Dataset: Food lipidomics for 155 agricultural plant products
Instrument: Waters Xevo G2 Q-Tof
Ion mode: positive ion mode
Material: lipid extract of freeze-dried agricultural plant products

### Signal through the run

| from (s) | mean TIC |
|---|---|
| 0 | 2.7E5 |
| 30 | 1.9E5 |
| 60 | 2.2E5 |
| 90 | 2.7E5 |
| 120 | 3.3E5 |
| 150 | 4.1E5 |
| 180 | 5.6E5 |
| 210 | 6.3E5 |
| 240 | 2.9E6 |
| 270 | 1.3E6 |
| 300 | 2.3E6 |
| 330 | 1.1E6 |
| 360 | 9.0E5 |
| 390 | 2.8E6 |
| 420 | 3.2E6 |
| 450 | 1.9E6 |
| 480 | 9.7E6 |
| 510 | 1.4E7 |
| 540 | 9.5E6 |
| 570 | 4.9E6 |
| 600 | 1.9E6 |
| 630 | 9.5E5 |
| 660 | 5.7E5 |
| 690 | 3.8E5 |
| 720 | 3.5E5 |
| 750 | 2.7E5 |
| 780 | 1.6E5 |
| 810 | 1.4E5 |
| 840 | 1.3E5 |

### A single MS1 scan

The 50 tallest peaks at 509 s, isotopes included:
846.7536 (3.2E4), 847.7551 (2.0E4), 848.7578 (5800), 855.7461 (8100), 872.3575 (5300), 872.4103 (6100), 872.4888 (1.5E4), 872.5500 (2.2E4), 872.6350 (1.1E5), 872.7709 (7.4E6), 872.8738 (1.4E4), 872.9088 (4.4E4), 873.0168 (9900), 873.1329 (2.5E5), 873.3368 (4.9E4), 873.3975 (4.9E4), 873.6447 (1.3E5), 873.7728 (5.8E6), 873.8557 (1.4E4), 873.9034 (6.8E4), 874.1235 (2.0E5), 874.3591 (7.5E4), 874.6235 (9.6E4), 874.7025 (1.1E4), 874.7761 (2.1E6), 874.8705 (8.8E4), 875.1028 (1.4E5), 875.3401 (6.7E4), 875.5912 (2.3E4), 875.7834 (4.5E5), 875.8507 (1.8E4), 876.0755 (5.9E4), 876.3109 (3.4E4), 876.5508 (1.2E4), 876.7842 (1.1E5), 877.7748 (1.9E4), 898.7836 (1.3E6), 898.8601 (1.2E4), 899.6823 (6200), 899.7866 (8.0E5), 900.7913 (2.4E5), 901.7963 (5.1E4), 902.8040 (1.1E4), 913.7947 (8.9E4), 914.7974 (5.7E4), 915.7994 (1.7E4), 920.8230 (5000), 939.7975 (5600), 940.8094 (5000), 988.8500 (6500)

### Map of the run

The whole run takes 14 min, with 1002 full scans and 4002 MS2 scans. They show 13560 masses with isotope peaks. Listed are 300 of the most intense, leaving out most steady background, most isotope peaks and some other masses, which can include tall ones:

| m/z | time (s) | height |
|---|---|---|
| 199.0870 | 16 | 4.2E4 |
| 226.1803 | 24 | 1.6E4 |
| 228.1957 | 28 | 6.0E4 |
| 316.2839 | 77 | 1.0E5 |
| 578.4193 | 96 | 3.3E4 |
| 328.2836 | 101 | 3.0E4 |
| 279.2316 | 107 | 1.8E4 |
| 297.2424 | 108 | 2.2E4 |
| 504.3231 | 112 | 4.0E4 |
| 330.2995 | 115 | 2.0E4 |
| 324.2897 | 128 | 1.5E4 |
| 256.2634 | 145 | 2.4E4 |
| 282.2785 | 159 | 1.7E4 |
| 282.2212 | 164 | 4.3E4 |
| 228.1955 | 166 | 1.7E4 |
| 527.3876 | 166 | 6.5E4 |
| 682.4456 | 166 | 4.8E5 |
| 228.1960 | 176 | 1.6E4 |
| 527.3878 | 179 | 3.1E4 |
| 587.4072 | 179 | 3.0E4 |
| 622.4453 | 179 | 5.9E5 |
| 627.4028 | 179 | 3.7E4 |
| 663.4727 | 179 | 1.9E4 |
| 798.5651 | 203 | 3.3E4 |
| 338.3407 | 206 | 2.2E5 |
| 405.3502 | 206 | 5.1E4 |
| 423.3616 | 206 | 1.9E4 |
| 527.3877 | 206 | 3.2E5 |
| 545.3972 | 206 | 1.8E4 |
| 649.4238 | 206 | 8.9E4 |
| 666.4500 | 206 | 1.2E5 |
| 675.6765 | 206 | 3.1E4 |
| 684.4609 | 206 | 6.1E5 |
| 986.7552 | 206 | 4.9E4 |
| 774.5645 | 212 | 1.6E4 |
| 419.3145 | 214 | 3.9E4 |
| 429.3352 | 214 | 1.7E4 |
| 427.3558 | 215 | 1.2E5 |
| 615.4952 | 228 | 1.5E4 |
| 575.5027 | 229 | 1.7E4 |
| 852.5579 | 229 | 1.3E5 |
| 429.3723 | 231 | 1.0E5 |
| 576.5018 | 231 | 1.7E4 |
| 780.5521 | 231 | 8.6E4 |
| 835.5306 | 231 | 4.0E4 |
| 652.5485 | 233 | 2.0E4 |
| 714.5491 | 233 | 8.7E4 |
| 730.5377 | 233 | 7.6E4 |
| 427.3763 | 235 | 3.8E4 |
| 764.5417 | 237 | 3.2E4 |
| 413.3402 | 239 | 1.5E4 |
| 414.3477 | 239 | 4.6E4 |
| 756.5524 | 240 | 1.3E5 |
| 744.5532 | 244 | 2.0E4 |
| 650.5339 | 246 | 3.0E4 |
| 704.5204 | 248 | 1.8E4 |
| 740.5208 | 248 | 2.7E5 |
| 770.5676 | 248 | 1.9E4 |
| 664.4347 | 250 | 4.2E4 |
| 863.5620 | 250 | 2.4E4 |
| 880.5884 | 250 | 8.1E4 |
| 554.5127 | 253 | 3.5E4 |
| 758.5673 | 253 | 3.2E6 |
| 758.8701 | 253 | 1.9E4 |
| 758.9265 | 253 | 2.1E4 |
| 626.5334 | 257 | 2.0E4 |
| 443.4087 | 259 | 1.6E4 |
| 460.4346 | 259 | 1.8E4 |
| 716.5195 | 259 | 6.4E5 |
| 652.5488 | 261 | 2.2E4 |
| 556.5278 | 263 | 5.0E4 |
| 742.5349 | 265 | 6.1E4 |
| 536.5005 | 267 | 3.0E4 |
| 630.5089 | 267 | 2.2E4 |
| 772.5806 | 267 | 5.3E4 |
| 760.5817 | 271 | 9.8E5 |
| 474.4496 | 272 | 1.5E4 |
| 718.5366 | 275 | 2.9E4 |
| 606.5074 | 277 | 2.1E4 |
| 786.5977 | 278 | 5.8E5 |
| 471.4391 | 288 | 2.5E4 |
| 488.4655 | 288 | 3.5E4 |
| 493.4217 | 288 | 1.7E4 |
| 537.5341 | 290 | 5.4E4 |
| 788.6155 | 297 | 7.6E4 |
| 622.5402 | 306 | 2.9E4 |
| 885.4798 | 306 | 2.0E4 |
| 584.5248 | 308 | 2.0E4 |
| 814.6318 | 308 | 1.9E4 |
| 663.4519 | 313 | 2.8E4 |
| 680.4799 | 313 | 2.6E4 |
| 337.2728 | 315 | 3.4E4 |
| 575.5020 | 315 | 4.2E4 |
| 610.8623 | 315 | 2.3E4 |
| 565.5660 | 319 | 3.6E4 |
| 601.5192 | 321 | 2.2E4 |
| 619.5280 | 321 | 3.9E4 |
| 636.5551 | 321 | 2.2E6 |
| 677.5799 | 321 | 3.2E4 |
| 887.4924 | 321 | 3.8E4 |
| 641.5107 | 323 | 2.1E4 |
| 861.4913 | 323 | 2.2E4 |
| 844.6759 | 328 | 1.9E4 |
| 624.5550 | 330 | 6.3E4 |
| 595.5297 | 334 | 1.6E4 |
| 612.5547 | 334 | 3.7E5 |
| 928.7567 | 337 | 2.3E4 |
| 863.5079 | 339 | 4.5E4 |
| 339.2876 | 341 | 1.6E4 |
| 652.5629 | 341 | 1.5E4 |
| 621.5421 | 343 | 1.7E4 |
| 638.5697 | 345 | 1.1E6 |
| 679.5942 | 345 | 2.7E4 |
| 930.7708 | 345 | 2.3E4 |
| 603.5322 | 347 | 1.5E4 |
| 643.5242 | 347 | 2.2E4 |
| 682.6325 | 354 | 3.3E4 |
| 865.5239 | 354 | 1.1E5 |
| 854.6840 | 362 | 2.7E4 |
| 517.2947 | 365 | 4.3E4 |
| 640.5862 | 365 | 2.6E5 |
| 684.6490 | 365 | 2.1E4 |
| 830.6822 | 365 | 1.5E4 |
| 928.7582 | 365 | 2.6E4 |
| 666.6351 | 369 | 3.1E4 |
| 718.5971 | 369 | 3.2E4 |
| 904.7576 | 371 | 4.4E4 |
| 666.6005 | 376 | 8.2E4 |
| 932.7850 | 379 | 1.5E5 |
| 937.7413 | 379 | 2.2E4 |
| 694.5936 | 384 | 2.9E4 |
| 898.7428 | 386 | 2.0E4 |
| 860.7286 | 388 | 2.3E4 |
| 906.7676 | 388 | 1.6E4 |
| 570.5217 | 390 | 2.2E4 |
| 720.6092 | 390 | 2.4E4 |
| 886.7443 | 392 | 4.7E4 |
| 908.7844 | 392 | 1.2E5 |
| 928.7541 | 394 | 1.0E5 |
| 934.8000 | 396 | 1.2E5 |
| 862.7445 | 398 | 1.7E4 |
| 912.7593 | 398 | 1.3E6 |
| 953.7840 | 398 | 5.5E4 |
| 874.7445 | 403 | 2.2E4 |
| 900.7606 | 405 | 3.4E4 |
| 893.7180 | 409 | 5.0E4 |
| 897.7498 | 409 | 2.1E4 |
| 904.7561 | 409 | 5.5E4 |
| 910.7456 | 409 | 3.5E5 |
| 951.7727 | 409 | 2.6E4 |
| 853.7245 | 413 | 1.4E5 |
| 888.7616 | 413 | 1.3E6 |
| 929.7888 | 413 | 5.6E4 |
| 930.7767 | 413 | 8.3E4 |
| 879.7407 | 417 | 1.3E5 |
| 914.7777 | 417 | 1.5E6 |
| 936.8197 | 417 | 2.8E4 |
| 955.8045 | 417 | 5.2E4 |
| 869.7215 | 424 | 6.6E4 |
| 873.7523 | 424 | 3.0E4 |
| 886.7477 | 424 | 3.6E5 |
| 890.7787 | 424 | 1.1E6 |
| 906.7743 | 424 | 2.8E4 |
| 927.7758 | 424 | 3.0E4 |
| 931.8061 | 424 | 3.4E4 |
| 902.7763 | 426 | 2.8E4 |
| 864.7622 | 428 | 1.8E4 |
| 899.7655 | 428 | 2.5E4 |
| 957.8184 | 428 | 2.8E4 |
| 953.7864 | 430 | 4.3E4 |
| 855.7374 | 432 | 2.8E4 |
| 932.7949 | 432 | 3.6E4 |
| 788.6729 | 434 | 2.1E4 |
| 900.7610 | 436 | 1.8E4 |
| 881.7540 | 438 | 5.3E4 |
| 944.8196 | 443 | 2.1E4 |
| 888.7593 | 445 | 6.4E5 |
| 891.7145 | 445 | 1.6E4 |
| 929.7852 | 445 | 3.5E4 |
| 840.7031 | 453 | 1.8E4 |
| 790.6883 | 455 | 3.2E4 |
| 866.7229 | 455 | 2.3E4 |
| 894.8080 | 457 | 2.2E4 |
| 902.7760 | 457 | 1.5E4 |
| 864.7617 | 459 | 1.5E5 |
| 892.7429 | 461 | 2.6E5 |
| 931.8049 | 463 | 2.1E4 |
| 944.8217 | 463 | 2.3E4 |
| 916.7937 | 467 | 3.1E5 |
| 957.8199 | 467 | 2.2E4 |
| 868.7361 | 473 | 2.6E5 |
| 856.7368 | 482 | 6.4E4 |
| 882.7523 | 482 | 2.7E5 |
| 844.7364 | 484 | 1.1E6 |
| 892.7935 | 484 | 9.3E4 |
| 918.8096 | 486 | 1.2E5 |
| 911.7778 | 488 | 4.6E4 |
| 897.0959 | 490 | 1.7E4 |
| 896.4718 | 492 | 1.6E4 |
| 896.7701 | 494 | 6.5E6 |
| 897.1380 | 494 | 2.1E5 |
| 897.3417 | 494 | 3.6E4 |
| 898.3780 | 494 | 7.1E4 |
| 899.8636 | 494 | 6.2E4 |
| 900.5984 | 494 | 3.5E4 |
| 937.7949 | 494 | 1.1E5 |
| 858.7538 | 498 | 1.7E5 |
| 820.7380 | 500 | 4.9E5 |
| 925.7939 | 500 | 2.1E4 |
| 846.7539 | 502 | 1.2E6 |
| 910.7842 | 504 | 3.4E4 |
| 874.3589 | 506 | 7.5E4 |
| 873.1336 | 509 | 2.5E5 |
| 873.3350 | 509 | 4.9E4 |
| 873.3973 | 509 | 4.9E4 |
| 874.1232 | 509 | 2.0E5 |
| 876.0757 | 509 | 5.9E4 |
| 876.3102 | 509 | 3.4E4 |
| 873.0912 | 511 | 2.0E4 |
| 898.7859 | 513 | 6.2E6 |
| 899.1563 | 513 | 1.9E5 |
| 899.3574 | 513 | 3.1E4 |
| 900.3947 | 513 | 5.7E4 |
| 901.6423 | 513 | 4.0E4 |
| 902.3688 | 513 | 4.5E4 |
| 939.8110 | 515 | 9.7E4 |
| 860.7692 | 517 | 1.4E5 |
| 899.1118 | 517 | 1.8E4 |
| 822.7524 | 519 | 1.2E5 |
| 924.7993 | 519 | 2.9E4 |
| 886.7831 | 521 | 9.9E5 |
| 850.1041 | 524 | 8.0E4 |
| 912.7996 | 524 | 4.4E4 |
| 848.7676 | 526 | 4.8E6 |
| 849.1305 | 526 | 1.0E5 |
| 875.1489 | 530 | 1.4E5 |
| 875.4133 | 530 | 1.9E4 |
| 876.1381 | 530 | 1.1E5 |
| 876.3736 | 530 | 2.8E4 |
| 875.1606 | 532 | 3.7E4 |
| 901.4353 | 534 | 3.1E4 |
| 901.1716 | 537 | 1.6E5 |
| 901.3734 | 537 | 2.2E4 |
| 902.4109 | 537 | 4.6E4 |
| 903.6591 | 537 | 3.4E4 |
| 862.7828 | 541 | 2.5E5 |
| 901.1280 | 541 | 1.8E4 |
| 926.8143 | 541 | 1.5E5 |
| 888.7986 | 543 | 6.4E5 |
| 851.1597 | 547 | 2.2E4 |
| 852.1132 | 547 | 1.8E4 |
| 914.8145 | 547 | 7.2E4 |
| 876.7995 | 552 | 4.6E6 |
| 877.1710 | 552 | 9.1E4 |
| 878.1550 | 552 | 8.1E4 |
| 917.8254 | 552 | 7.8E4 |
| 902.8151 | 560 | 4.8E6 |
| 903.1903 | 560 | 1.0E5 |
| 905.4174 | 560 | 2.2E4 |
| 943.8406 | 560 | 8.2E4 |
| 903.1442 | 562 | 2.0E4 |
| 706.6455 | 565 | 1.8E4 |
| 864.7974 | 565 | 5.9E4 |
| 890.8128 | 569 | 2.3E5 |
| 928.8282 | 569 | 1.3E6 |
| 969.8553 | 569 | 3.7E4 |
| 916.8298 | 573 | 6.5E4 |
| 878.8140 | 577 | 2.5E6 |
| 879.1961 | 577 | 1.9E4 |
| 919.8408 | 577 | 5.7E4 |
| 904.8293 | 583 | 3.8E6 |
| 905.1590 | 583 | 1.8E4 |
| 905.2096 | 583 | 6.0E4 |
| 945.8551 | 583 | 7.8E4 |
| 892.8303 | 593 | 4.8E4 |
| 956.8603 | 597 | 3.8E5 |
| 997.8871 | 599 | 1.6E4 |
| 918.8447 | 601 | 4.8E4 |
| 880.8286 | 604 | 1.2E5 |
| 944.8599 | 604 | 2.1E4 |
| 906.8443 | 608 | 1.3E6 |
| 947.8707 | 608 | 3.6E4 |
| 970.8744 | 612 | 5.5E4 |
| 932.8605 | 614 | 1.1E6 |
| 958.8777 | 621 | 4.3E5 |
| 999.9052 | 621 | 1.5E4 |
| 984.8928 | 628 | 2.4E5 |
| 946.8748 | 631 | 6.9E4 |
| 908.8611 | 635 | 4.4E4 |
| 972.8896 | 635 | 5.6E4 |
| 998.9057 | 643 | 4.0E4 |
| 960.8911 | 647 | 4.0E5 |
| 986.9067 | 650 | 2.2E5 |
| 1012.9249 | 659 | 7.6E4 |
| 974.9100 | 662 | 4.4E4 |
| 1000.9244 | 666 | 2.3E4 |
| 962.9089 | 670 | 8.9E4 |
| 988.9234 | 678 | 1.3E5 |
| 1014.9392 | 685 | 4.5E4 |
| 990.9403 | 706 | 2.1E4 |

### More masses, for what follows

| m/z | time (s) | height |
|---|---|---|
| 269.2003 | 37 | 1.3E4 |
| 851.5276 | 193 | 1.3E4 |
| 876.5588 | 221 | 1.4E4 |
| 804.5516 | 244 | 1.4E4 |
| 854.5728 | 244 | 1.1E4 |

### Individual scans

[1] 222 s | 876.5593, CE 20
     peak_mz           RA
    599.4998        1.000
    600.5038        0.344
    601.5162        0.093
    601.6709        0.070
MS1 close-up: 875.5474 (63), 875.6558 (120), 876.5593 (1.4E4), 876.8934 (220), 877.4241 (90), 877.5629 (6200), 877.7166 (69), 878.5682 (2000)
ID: Lipid: PI 36:4 (C45H79O13P, [M+NH4]+).
Assigned peaks:
  601.5162 C39H69O4+

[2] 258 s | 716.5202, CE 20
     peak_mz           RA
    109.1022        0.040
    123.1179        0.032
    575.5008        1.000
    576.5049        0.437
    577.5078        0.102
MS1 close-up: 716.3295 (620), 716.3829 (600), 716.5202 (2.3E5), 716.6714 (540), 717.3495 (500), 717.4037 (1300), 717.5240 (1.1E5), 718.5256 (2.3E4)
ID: [M+H]+ of PE 34:2, C39H74NO8P (rule-based lipid annotation).
Assigned peaks:
  575.5008 C37H67O4+

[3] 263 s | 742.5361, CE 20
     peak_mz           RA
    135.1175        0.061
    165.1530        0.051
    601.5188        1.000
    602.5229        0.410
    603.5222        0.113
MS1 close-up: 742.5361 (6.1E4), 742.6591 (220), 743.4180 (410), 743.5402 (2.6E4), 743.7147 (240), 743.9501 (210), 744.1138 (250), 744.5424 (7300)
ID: Level 3: PE 36:3 | C41H76NO8P | [M+H]+.
Assigned peaks:
  135.1175 C10H15+
  601.5188 C39H69O4+

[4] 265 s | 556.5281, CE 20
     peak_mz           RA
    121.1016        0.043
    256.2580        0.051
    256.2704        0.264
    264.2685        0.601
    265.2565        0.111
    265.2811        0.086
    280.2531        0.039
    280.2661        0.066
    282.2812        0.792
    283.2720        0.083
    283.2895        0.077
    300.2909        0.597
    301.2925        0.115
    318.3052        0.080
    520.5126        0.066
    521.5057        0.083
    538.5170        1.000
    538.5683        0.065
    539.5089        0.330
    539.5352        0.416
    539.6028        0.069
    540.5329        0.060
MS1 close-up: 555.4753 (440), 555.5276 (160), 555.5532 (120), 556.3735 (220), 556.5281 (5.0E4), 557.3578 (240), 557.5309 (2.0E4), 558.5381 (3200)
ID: Probably Cer 34:0;O3, C34H69NO4, as [M+H]+. (p = 0.75).
Assigned peaks:
  121.1016 C9H13+
  264.2685 C18H34N+
  282.2812 C18H36NO+
  300.2909 C18H38NO2+
  520.5126 C34H66NO2+
  538.5170 C34H68NO3+

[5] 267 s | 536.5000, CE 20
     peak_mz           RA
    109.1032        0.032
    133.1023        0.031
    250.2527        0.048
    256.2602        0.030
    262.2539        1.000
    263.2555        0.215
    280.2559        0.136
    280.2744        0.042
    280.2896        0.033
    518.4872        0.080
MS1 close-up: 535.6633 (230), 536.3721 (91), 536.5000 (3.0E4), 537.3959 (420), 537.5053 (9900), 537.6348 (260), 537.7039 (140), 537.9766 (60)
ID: A weak lead: Cer 34:2;O2, C34H65NO3, [M+H]+. This scan alone may not settle the call. (p = 0.69).
Assigned peaks:
  250.2527 C17H32N+
  262.2539 C18H32N+

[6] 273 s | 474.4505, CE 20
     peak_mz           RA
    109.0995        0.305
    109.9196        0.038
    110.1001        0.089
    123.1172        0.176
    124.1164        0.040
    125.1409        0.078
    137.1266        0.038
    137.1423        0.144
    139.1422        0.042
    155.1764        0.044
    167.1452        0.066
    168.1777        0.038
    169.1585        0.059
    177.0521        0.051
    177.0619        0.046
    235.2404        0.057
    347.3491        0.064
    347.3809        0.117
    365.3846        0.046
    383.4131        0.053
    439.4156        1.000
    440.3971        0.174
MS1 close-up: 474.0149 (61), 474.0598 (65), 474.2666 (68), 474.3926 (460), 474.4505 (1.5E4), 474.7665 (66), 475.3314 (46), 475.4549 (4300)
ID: Probably MG 25:0, C28H56O4, as [M+NH4]+. (p = 0.74).
Assigned peaks:
  123.1172 C9H15+
  169.1585 C11H21O+
  235.2404 C17H31+
  439.4156 C28H55O3+

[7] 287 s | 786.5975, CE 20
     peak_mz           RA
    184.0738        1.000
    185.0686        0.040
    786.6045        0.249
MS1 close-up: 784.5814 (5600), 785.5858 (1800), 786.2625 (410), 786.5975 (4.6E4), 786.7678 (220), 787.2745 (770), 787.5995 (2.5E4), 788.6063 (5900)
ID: phosphatidylcholine; PC 36:2; C44H84NO8P; [M+H]+.
Assigned peaks:
  184.0738 C5H15NO4P+
  786.6045 C44H85NO8P+ (precursor)

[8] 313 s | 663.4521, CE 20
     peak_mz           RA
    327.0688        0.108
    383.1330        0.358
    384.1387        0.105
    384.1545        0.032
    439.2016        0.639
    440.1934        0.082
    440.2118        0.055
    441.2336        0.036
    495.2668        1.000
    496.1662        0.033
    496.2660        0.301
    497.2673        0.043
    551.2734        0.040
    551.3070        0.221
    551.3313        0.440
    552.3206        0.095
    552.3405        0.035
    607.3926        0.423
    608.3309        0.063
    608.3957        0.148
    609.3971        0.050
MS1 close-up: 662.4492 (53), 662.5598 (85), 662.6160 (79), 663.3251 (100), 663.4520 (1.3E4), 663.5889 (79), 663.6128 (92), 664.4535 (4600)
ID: Likely Tris(2,4-di-tert-butylphenyl)phosphate, CC(C)(C)c1ccc(OP(=O)(Oc2ccc(C(C)(C)C)cc2C(C)(C)C)Oc2ccc(C(C)(C)C)cc2C(C)(C)C)c(C(C)(C)C)c1 (C42H63O4P, [M+H]+). (p = 0.82). Likely class: Organic phosphoric acids and derivatives.
Chance of each structure for C42H63O4P [M+H]+:
  Tris(2,4-di-tert-butylphenyl)phosphate, CC(C)(C)c1ccc(OP(=O)(Oc2ccc(C(C)(C)C)cc2C(C)(C)C)Oc2ccc(C(C)(C)C)cc2C(C)(C)C)c(C(C)(C)C)c1 82%
  other 18%
Assigned peaks:
  439.2016 C26H32O4P+
  495.2668 C30H40O4P+
  551.3313 C34H48O4P+
  607.3926 C38H56O4P+

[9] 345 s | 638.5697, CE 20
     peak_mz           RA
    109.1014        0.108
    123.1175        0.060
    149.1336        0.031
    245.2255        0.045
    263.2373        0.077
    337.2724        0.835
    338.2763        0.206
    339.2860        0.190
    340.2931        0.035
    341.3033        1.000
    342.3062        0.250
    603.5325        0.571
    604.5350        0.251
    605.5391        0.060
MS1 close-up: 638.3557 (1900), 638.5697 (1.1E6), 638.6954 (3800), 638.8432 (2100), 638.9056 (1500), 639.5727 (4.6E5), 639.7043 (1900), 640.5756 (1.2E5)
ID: [M+NH4]+ of DG 18:0_18:2, C39H72O5 (rule-based lipid annotation).
Assigned peaks:
  109.1014 C8H13+
  123.1175 C9H15+
  245.2255 C18H29+
  263.2373 C18H31O+
  337.2724 C21H37O3+
  341.3033 C21H41O3+
  603.5325 C39H71O4+

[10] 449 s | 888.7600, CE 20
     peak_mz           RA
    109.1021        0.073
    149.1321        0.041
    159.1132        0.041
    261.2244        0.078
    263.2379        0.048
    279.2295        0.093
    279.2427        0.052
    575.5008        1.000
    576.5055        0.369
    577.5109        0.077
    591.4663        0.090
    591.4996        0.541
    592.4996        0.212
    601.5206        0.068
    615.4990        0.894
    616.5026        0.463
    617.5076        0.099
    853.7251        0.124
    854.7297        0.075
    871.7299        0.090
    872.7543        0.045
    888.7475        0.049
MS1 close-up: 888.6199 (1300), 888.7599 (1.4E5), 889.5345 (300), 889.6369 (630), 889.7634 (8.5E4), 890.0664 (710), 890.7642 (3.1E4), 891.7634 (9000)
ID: [M+NH4]+ of C55H98O7. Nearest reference: TG 52:4;O; the fit is partial. Compound class: triacylglycerol.
Assigned peaks:
  109.1021 C8H13+
  149.1321 C11H17+
  575.5008 C37H67O4+
  591.4996 C37H67O5+
  615.4990 C39H67O5+
  616.5026 C39H68O5+•

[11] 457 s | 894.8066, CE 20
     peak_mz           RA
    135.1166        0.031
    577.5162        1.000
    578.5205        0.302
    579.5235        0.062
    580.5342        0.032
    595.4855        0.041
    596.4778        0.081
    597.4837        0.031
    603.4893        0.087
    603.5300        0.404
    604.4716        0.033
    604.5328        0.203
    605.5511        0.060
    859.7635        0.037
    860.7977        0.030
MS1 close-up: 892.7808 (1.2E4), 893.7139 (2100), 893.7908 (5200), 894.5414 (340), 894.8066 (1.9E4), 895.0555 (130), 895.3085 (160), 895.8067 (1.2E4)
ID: [M+NH4]+ of TG 52:1;O, C55H104O7; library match, given at the level the spectrum supports. Compound class: triacylglycerol.
Assigned peaks:
  135.1166 C10H15+
  577.5162 C37H69O4+
  580.5342 C36H70NO4+
  605.5511 C39H73O4+

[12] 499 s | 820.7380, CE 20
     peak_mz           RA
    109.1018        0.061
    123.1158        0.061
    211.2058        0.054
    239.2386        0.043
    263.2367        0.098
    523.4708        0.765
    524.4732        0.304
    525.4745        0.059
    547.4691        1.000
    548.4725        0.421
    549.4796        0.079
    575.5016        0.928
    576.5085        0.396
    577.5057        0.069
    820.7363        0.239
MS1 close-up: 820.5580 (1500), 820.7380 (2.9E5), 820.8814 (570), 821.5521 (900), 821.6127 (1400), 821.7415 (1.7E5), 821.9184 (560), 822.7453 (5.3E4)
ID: [M+NH4]+ of TG 48:2, C51H94O6 (rule-based lipid annotation).
Assigned peaks:
  109.1018 C8H13+
  123.1158 C9H15+
  211.2058 C14H27O+
  239.2386 C16H31O+
  263.2367 C18H31O+
  523.4708 C33H63O4+
  547.4691 C35H63O4+
  575.5016 C37H67O4+
  576.5085 C37H68O4+•
  820.7363 C51H98NO6+ (precursor)

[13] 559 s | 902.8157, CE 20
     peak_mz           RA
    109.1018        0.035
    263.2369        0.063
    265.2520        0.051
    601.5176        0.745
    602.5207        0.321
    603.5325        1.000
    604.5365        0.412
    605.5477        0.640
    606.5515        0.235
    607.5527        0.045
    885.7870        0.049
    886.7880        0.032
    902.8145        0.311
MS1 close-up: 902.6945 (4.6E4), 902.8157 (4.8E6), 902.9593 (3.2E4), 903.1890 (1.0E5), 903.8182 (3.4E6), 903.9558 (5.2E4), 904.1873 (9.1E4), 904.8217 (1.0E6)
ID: Lipid: TG 54:3 (C57H104O6, [M+NH4]+).
Assigned peaks:
  263.2369 C18H31O+
  265.2520 C18H33O+
  601.5176 C39H69O4+
  603.5325 C39H71O4+
  605.5477 C39H73O4+
  885.7870 C57H105O6+
  902.8145 C57H108NO6+ (precursor)

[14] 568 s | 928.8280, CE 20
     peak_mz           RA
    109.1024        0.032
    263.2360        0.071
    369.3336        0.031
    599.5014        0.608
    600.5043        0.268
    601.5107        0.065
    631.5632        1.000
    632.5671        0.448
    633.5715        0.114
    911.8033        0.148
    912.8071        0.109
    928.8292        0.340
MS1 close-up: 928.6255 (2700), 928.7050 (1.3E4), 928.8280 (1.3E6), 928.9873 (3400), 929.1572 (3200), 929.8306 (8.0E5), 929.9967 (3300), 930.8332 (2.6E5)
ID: Level 3: TG 56:4 | C59H106O6 | [M+NH4]+.
Assigned peaks:
  263.2360 C18H31O+
  599.5014 C39H67O4+
  631.5632 C41H75O4+
  911.8033 C59H107O6+
  912.8071 C58H106NO6+
  928.8292 C59H110NO6+ (precursor)

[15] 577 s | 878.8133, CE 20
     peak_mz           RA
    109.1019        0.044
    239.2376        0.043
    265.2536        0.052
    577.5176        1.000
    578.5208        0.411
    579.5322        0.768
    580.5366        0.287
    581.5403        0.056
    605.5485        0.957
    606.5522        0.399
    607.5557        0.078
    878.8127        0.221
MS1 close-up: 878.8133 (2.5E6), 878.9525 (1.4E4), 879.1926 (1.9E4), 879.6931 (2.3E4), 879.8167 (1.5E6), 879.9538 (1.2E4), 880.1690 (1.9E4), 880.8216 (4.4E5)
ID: Level 3: TG 52:1 | C55H104O6 | [M+NH4]+. Sum composition; the individual chains are not resolved.
Assigned peaks:
  109.1019 C8H13+
  239.2376 C16H31O+
  265.2536 C18H33O+
  577.5176 C37H69O4+
  579.5322 C37H71O4+
  605.5485 C39H73O4+
  878.8127 C55H108NO6+ (precursor)

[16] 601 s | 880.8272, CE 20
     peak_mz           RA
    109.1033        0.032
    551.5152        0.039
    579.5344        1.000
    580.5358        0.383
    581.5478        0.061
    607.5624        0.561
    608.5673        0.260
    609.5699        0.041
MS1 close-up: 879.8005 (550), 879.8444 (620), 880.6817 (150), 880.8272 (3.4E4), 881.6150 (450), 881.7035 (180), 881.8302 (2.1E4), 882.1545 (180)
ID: Lipid: TG 52:0 (C55H106O6, [M+NH4]+).
Assigned peaks:
  579.5344 C37H71O4+
  581.5478 C37H73O4+
  607.5624 C39H75O4+

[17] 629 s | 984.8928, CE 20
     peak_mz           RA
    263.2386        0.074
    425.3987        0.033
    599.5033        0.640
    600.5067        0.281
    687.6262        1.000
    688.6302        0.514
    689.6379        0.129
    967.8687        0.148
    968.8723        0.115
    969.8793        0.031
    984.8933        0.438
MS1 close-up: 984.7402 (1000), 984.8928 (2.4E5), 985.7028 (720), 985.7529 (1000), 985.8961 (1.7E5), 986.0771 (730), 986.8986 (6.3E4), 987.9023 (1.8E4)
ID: triacylglycerol; TG 60:4; C63H114O6; [M+NH4]+.
Assigned peaks:
  263.2386 C18H31O+
  599.5033 C39H67O4+
  687.6262 C45H83O4+
  967.8687 C63H115O6+
  968.8723 C63H116O6+•
  984.8933 C63H118NO6+ (precursor)

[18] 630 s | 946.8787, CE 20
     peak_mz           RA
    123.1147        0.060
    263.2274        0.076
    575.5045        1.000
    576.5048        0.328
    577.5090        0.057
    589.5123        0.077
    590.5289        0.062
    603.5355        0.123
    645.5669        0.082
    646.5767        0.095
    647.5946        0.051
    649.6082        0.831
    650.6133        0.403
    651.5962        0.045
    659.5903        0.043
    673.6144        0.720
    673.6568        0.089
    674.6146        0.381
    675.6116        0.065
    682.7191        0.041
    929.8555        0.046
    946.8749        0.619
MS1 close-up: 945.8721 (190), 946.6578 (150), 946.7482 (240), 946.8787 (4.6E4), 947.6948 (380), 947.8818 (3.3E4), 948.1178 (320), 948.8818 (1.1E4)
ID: Lipid: TG 57:2 (C60H112O6, [M+NH4]+).
Assigned peaks:
  575.5045 C37H67O4+
  603.5355 C39H71O4+
  646.5767 C41H76NO4+
  647.5946 C42H79O4+
  649.6082 C42H81O4+
  651.5962 C41H79O5+
  673.6144 C44H81O4+
  682.7191 C48H92N+
  929.8555 C60H113O6+
  946.8749 C60H116NO6+ (precursor)

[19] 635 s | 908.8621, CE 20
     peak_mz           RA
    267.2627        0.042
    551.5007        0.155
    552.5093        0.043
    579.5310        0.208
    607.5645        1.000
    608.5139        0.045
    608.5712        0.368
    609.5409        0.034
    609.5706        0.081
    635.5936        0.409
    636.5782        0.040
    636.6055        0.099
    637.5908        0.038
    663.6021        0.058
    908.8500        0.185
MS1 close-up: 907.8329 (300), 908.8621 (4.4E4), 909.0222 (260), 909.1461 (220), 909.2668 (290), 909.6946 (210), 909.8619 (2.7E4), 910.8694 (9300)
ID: triacylglycerol; TG 54:0; C57H110O6; [M+NH4]+.
Assigned peaks:
  551.5007 C35H67O4+
  579.5310 C37H71O4+
  607.5645 C39H75O4+
  635.5936 C41H79O4+

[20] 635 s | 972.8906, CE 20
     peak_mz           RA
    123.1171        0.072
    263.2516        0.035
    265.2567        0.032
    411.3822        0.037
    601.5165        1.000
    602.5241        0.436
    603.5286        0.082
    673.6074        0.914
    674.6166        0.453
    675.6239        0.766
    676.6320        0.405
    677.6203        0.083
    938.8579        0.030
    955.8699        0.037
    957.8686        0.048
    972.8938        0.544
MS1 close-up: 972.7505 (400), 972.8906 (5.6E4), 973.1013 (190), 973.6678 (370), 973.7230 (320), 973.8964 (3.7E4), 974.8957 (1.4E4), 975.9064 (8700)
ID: [M+NH4]+ of TG 59:3, C62H114O6 (rule-based lipid annotation).
Assigned peaks:
  123.1171 C9H15+
  601.5165 C39H69O4+
  602.5241 C39H70O4+•
  674.6166 C44H82O4+•
  675.6239 C44H83O4+
  972.8938 C62H118NO6+ (precursor)

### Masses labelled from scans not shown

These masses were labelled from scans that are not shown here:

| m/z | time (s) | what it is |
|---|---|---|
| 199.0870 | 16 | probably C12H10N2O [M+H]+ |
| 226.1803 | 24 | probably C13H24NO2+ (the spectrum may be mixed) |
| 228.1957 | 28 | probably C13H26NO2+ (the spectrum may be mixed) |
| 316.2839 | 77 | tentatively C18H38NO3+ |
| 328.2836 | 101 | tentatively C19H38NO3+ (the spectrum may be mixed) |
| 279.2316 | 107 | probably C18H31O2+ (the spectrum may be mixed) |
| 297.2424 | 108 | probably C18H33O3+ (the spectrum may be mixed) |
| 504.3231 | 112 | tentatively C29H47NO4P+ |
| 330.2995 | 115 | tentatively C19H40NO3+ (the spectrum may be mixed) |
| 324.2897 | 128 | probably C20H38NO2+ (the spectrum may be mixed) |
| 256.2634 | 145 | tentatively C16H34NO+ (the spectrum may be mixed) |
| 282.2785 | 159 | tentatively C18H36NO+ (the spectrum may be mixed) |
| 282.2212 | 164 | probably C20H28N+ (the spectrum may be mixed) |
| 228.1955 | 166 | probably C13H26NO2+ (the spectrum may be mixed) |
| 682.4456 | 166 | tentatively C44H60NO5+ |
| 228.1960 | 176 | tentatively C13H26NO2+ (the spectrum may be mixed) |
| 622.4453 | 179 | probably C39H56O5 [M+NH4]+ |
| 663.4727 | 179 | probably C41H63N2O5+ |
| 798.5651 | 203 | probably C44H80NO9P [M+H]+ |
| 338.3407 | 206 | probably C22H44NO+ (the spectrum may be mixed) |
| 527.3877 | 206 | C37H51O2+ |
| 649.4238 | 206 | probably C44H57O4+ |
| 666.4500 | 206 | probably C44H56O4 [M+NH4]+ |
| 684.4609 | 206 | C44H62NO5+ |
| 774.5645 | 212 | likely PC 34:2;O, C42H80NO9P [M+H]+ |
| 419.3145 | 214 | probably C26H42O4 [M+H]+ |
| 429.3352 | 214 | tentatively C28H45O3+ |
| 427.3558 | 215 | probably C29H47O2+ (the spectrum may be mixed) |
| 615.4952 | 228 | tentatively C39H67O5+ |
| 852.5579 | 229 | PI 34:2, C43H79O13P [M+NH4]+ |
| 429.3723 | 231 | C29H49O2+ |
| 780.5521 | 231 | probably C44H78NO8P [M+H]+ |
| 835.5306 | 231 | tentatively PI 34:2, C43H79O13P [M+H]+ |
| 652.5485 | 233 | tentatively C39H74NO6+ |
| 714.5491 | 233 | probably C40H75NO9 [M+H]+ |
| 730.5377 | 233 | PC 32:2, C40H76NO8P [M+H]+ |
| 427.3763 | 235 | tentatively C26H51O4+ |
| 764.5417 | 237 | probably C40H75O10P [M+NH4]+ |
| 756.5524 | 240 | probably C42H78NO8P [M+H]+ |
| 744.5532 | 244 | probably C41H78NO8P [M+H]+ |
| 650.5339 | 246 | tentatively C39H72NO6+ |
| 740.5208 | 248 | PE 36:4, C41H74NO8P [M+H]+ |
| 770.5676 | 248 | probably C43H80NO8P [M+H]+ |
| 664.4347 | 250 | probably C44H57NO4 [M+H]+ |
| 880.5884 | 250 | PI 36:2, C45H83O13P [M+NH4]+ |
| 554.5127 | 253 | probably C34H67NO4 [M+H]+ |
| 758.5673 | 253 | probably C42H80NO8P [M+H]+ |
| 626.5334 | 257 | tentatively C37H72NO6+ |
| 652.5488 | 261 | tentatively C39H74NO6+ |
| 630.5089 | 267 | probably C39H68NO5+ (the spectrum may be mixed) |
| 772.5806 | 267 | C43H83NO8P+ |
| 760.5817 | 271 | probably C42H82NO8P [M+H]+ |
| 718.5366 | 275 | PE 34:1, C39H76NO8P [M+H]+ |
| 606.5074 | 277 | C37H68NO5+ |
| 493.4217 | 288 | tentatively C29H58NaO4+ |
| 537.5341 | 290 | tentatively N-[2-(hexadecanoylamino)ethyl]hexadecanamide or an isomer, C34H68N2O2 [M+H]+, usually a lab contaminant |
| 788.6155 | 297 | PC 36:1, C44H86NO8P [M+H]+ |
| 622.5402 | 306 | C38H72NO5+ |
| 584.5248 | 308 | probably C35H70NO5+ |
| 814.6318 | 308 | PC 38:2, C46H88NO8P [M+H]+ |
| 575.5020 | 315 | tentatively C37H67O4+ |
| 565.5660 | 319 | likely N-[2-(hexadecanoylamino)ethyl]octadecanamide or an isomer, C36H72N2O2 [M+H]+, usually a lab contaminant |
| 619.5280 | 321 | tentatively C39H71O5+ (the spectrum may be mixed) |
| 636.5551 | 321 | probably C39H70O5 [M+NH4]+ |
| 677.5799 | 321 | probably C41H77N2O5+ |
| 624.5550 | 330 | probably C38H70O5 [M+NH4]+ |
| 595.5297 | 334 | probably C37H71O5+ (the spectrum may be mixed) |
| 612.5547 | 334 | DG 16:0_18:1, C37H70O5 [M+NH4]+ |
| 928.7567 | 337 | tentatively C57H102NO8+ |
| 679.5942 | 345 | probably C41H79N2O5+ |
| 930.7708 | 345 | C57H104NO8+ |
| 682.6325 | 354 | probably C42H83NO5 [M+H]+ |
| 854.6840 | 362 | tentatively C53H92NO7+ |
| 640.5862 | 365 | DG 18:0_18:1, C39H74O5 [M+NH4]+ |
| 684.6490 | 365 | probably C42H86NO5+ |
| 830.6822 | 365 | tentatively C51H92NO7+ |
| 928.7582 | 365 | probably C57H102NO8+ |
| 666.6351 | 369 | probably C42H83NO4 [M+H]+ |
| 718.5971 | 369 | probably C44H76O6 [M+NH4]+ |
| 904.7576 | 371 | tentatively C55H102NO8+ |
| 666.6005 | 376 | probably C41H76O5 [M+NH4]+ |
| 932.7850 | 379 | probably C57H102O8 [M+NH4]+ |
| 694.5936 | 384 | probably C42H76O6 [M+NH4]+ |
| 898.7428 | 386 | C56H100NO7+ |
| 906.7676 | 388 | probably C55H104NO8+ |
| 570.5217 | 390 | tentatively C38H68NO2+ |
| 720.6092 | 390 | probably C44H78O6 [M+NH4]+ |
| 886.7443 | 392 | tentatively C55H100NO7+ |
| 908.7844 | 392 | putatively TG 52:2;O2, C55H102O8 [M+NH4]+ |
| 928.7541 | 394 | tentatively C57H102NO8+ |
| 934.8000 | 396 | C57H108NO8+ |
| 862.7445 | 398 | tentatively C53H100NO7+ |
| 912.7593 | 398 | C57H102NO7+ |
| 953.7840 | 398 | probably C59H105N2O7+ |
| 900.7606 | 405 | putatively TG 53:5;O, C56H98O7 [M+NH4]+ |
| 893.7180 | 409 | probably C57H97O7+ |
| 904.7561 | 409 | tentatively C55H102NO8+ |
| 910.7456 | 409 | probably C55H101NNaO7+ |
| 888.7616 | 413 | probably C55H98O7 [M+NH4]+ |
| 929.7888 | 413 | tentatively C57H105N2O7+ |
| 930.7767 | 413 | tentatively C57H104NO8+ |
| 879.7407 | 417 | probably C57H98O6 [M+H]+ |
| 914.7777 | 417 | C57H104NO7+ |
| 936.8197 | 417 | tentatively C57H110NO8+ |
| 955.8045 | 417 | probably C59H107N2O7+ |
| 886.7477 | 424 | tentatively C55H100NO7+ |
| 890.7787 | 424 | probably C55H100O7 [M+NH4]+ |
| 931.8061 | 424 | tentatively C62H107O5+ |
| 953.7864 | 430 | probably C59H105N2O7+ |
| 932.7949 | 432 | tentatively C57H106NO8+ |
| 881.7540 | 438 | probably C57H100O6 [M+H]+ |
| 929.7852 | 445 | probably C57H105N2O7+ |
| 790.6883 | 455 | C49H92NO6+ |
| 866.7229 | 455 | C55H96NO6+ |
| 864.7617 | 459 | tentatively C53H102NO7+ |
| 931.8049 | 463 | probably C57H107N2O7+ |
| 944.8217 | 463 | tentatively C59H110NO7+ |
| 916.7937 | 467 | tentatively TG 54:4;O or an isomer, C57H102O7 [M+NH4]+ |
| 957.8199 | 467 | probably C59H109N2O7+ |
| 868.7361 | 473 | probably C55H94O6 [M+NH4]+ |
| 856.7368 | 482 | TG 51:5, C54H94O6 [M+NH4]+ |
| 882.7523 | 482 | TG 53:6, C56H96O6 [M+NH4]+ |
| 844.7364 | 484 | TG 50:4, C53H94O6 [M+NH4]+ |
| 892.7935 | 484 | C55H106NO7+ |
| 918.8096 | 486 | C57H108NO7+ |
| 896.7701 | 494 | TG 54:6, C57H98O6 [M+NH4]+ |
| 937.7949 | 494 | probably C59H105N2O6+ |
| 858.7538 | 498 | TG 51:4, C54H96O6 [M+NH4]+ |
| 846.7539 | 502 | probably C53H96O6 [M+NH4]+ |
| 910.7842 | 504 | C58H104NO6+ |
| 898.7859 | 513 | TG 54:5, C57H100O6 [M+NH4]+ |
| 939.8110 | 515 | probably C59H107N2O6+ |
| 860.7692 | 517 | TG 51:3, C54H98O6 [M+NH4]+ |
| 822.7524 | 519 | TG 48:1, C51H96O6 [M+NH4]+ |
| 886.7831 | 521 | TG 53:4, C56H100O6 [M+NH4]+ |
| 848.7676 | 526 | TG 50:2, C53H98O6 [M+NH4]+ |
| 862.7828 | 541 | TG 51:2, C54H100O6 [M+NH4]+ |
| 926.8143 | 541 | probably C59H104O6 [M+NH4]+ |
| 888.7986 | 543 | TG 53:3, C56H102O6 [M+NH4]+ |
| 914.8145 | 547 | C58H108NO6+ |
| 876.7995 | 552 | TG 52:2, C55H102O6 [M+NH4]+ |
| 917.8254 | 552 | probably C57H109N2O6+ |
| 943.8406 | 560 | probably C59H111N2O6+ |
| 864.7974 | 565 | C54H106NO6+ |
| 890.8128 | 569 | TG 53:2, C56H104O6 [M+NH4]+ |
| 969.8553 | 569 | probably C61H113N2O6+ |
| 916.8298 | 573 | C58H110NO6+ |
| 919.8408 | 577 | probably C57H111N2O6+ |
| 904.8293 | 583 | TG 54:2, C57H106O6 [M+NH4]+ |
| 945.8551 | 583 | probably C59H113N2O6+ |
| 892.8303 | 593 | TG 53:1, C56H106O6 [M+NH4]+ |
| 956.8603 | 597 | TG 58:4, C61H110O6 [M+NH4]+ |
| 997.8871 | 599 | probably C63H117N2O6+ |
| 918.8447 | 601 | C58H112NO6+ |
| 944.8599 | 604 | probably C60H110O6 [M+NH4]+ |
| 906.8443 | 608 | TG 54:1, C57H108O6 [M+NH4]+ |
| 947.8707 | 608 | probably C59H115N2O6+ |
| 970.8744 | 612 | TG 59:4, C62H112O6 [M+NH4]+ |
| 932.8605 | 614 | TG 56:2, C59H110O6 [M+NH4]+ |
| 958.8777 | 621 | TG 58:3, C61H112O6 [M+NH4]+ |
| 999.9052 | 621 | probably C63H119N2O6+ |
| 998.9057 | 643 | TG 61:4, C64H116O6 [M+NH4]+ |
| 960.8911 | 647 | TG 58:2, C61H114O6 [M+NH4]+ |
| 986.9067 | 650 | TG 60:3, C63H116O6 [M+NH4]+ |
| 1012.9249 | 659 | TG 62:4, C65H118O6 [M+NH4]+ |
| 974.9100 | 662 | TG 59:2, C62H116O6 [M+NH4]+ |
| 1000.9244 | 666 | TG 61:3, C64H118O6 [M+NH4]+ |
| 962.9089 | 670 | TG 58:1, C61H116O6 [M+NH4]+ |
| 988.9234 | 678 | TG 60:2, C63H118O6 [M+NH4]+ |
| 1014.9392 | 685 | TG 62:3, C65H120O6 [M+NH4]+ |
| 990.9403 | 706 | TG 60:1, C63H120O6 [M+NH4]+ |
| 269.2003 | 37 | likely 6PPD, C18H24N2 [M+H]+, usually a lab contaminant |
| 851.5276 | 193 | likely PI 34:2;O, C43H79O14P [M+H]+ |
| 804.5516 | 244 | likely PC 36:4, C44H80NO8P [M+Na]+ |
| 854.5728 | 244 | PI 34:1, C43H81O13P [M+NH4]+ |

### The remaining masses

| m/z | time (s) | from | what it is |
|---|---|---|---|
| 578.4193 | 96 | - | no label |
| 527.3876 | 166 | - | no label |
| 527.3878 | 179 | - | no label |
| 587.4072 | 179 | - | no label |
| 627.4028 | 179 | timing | probably [M+Na]+ of the molecule that gives 622.4453 (C39H56O5) |
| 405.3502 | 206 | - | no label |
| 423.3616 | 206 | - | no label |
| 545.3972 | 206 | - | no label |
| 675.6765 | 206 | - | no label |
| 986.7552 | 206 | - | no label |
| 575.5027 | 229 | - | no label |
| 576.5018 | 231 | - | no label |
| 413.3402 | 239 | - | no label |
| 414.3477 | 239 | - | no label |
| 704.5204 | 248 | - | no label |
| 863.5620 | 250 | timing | probably [M+H]+ of the molecule that gives 880.5884 (PI 36:2) |
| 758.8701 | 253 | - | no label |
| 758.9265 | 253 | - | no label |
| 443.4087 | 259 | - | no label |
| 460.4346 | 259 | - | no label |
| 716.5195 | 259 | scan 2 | PE 34:2, C39H74NO8P [M+H]+ |
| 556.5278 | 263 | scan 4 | likely Cer 34:0;O3, C34H69NO4 [M+H]+ |
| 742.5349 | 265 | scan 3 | PE 36:3, C41H76NO8P [M+H]+ |
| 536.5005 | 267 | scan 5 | tentatively Cer 34:2;O2, C34H65NO3 [M+H]+ |
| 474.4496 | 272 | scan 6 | likely MG 25:0, C28H56O4 [M+NH4]+ |
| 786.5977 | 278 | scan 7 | PC 36:2, C44H84NO8P [M+H]+ |
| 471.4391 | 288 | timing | probably [M+H]+ of the molecule that gives 493.4217 (tentatively C29H58O4) |
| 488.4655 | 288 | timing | probably [M+NH4]+ of the molecule that gives 493.4217 (tentatively C29H58O4) |
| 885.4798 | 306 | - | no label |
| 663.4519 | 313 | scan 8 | likely Tris(2,4-di-tert-butylphenyl)phosphate, C42H63O4P [M+H]+, usually a lab contaminant |
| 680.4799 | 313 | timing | probably [M+NH4]+ of the molecule that gives 663.4519 (likely Tris(2,4-di-tert-butylphenyl)phosphate), usually a lab contaminant |
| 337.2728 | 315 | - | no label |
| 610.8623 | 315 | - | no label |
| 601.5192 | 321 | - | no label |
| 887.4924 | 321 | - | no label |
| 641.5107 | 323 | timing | probably [M+Na]+ of the molecule that gives 636.5551 (C39H70O5) |
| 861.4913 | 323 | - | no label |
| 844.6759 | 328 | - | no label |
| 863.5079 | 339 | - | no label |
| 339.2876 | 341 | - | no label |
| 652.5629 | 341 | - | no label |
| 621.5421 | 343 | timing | probably [M+H]+ of the molecule that gives 638.5697 (DG 18:0_18:2) |
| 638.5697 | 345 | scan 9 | DG 18:0_18:2, C39H72O5 [M+NH4]+ |
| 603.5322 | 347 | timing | probably [M+H-H2O]+ of the molecule that gives 638.5697 (DG 18:0_18:2) |
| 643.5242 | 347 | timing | probably [M+Na]+ of the molecule that gives 638.5697 (DG 18:0_18:2) |
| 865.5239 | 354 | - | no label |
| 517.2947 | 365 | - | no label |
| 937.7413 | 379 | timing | probably [M+Na]+ of the molecule that gives 932.7850 (C57H102O8) |
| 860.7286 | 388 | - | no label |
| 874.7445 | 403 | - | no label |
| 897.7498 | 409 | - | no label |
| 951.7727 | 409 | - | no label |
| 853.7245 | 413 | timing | probably [M+H-H2O]+ of the molecule that gives 888.7616 (C55H98O7) |
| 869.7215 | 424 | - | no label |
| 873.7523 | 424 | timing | probably [M+H]+ of the molecule that gives 890.7787 (C55H100O7) |
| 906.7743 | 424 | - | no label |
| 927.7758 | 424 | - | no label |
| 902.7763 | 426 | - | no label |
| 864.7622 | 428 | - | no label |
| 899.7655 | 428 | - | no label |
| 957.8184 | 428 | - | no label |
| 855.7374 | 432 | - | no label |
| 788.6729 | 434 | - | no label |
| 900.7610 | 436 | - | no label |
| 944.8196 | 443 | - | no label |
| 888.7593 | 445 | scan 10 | tentatively TG 52:4;O or an isomer, C55H98O7 [M+NH4]+ |
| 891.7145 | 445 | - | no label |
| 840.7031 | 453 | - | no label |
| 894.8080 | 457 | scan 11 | putatively TG 52:1;O, C55H104O7 [M+NH4]+ |
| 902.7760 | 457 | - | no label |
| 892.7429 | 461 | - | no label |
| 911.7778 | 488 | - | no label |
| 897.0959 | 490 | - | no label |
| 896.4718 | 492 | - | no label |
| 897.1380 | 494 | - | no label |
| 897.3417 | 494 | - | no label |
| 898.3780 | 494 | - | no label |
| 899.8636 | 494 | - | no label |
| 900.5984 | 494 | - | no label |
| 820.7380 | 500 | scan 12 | TG 48:2, C51H94O6 [M+NH4]+ |
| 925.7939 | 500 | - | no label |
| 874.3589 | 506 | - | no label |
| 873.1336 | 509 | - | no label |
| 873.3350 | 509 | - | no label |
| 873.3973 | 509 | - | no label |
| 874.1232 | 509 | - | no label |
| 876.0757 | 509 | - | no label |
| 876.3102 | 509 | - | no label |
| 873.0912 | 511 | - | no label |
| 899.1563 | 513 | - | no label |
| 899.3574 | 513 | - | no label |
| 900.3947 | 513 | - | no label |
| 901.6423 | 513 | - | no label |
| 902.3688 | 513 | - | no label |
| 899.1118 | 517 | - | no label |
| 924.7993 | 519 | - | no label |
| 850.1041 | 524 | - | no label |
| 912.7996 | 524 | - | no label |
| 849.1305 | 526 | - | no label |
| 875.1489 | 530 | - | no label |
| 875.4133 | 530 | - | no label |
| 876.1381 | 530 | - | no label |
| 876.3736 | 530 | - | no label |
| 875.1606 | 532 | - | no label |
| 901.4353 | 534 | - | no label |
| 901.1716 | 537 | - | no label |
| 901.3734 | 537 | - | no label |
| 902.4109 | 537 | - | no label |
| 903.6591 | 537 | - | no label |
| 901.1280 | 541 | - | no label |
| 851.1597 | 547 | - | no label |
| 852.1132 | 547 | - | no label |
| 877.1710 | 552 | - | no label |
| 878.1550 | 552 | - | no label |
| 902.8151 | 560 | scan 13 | TG 54:3, C57H104O6 [M+NH4]+ |
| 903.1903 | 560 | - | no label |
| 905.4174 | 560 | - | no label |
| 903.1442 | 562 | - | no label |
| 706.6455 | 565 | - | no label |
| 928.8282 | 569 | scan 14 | TG 56:4, C59H106O6 [M+NH4]+ |
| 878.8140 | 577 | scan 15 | TG 52:1, C55H104O6 [M+NH4]+ |
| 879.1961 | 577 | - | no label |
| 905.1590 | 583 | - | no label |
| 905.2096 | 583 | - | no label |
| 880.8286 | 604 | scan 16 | TG 52:0, C55H106O6 [M+NH4]+ |
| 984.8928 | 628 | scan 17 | TG 60:4, C63H114O6 [M+NH4]+ |
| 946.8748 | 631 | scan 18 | TG 57:2, C60H112O6 [M+NH4]+ |
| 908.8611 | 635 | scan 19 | TG 54:0, C57H110O6 [M+NH4]+ |
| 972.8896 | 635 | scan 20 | TG 59:3, C62H114O6 [M+NH4]+ |
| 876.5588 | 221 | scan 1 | PI 36:4, C45H79O13P [M+NH4]+ |

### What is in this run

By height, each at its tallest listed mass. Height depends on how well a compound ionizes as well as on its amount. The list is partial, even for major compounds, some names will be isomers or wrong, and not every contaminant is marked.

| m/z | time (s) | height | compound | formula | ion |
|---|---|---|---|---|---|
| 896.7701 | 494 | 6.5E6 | TG 54:6 | C57H98O6 | [M+NH4]+ |
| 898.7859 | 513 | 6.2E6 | TG 54:5 | C57H100O6 | [M+NH4]+ |
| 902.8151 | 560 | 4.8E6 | TG 54:3 | C57H104O6 | [M+NH4]+ |
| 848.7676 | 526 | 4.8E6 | TG 50:2 | C53H98O6 | [M+NH4]+ |
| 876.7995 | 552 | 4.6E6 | TG 52:2 | C55H102O6 | [M+NH4]+ |
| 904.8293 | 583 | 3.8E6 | TG 54:2 | C57H106O6 | [M+NH4]+ |
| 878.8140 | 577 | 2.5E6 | TG 52:1 | C55H104O6 | [M+NH4]+ |
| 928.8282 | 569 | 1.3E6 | TG 56:4 | C59H106O6 | [M+NH4]+ |
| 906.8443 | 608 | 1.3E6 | TG 54:1 | C57H108O6 | [M+NH4]+ |
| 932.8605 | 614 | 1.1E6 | TG 56:2 | C59H110O6 | [M+NH4]+ |
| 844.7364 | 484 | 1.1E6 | TG 50:4 | C53H94O6 | [M+NH4]+ |
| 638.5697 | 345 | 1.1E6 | DG 18:0_18:2 | C39H72O5 | [M+NH4]+ |
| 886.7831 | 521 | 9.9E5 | TG 53:4 | C56H100O6 | [M+NH4]+ |
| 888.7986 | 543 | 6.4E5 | TG 53:3 | C56H102O6 | [M+NH4]+ |
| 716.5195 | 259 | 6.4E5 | PE 34:2 | C39H74NO8P | [M+H]+ |
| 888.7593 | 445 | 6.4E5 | tentatively TG 52:4;O or an isomer | C55H98O7 | [M+NH4]+ |
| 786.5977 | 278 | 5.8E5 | PC 36:2 | C44H84NO8P | [M+H]+ |
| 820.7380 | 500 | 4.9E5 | TG 48:2 | C51H94O6 | [M+NH4]+ |
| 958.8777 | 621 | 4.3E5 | TG 58:3 | C61H112O6 | [M+NH4]+ |
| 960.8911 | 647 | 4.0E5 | TG 58:2 | C61H114O6 | [M+NH4]+ |
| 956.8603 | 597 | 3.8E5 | TG 58:4 | C61H110O6 | [M+NH4]+ |
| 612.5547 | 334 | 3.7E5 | DG 16:0_18:1 | C37H70O5 | [M+NH4]+ |
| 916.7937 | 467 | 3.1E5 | tentatively TG 54:4;O or an isomer | C57H102O7 | [M+NH4]+ |
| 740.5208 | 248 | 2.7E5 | PE 36:4 | C41H74NO8P | [M+H]+ |
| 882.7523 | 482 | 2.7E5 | TG 53:6 | C56H96O6 | [M+NH4]+ |
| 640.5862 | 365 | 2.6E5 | DG 18:0_18:1 | C39H74O5 | [M+NH4]+ |
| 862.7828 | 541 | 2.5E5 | TG 51:2 | C54H100O6 | [M+NH4]+ |
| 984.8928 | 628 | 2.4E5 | TG 60:4 | C63H114O6 | [M+NH4]+ |
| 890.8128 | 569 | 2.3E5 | TG 53:2 | C56H104O6 | [M+NH4]+ |
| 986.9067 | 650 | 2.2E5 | TG 60:3 | C63H116O6 | [M+NH4]+ |
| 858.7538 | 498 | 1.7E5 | TG 51:4 | C54H96O6 | [M+NH4]+ |
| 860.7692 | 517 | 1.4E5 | TG 51:3 | C54H98O6 | [M+NH4]+ |
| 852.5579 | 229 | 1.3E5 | PI 34:2 | C43H79O13P | [M+NH4]+ |
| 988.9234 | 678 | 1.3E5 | TG 60:2 | C63H118O6 | [M+NH4]+ |
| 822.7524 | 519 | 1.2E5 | TG 48:1 | C51H96O6 | [M+NH4]+ |
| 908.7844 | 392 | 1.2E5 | putatively TG 52:2;O2 | C55H102O8 | [M+NH4]+ |
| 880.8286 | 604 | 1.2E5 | TG 52:0 | C55H106O6 | [M+NH4]+ |
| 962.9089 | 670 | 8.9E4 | TG 58:1 | C61H116O6 | [M+NH4]+ |
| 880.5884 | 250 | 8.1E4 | PI 36:2 | C45H83O13P | [M+NH4]+ |
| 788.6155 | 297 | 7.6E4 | PC 36:1 | C44H86NO8P | [M+H]+ |
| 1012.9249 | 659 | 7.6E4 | TG 62:4 | C65H118O6 | [M+NH4]+ |
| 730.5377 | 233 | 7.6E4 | PC 32:2 | C40H76NO8P | [M+H]+ |
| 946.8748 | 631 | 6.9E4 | TG 57:2 | C60H112O6 | [M+NH4]+ |
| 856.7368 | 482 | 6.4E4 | TG 51:5 | C54H94O6 | [M+NH4]+ |
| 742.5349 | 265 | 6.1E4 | PE 36:3 | C41H76NO8P | [M+H]+ |
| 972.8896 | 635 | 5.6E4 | TG 59:3 | C62H114O6 | [M+NH4]+ |
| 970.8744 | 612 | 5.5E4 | TG 59:4 | C62H112O6 | [M+NH4]+ |
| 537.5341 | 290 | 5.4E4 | tentatively N-[2-(hexadecanoylamino)ethyl]hexadecanamide or an isomer, usually a lab contaminant | C34H68N2O2 | [M+H]+ |
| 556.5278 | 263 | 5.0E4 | likely Cer 34:0;O3 | C34H69NO4 | [M+H]+ |
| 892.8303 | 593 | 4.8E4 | TG 53:1 | C56H106O6 | [M+NH4]+ |
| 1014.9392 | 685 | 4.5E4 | TG 62:3 | C65H120O6 | [M+NH4]+ |
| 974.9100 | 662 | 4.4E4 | TG 59:2 | C62H116O6 | [M+NH4]+ |
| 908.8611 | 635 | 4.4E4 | TG 54:0 | C57H110O6 | [M+NH4]+ |
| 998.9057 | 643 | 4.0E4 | TG 61:4 | C64H116O6 | [M+NH4]+ |
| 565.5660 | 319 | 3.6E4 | likely N-[2-(hexadecanoylamino)ethyl]octadecanamide or an isomer, usually a lab contaminant | C36H72N2O2 | [M+H]+ |
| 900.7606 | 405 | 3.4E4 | putatively TG 53:5;O | C56H98O7 | [M+NH4]+ |
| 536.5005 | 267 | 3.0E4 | tentatively Cer 34:2;O2 | C34H65NO3 | [M+H]+ |
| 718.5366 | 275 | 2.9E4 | PE 34:1 | C39H76NO8P | [M+H]+ |
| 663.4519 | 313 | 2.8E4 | likely Tris(2,4-di-tert-butylphenyl)phosphate, usually a lab contaminant | C42H63O4P | [M+H]+ |
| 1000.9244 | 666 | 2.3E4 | TG 61:3 | C64H118O6 | [M+NH4]+ |
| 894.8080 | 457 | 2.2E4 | putatively TG 52:1;O | C55H104O7 | [M+NH4]+ |
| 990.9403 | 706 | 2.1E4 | TG 60:1 | C63H120O6 | [M+NH4]+ |
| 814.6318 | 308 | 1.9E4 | PC 38:2 | C46H88NO8P | [M+H]+ |
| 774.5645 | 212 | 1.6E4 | likely PC 34:2;O | C42H80NO9P | [M+H]+ |
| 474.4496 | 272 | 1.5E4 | likely MG 25:0 | C28H56O4 | [M+NH4]+ |
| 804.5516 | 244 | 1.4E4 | likely PC 36:4 | C44H80NO8P | [M+Na]+ |
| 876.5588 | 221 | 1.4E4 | PI 36:4 | C45H79O13P | [M+NH4]+ |
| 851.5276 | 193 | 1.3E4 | likely PI 34:2;O | C43H79O14P | [M+H]+ |
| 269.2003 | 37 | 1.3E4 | likely 6PPD, usually a lab contaminant | C18H24N2 | [M+H]+ |
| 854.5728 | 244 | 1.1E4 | PI 34:1 | C43H81O13P | [M+NH4]+ |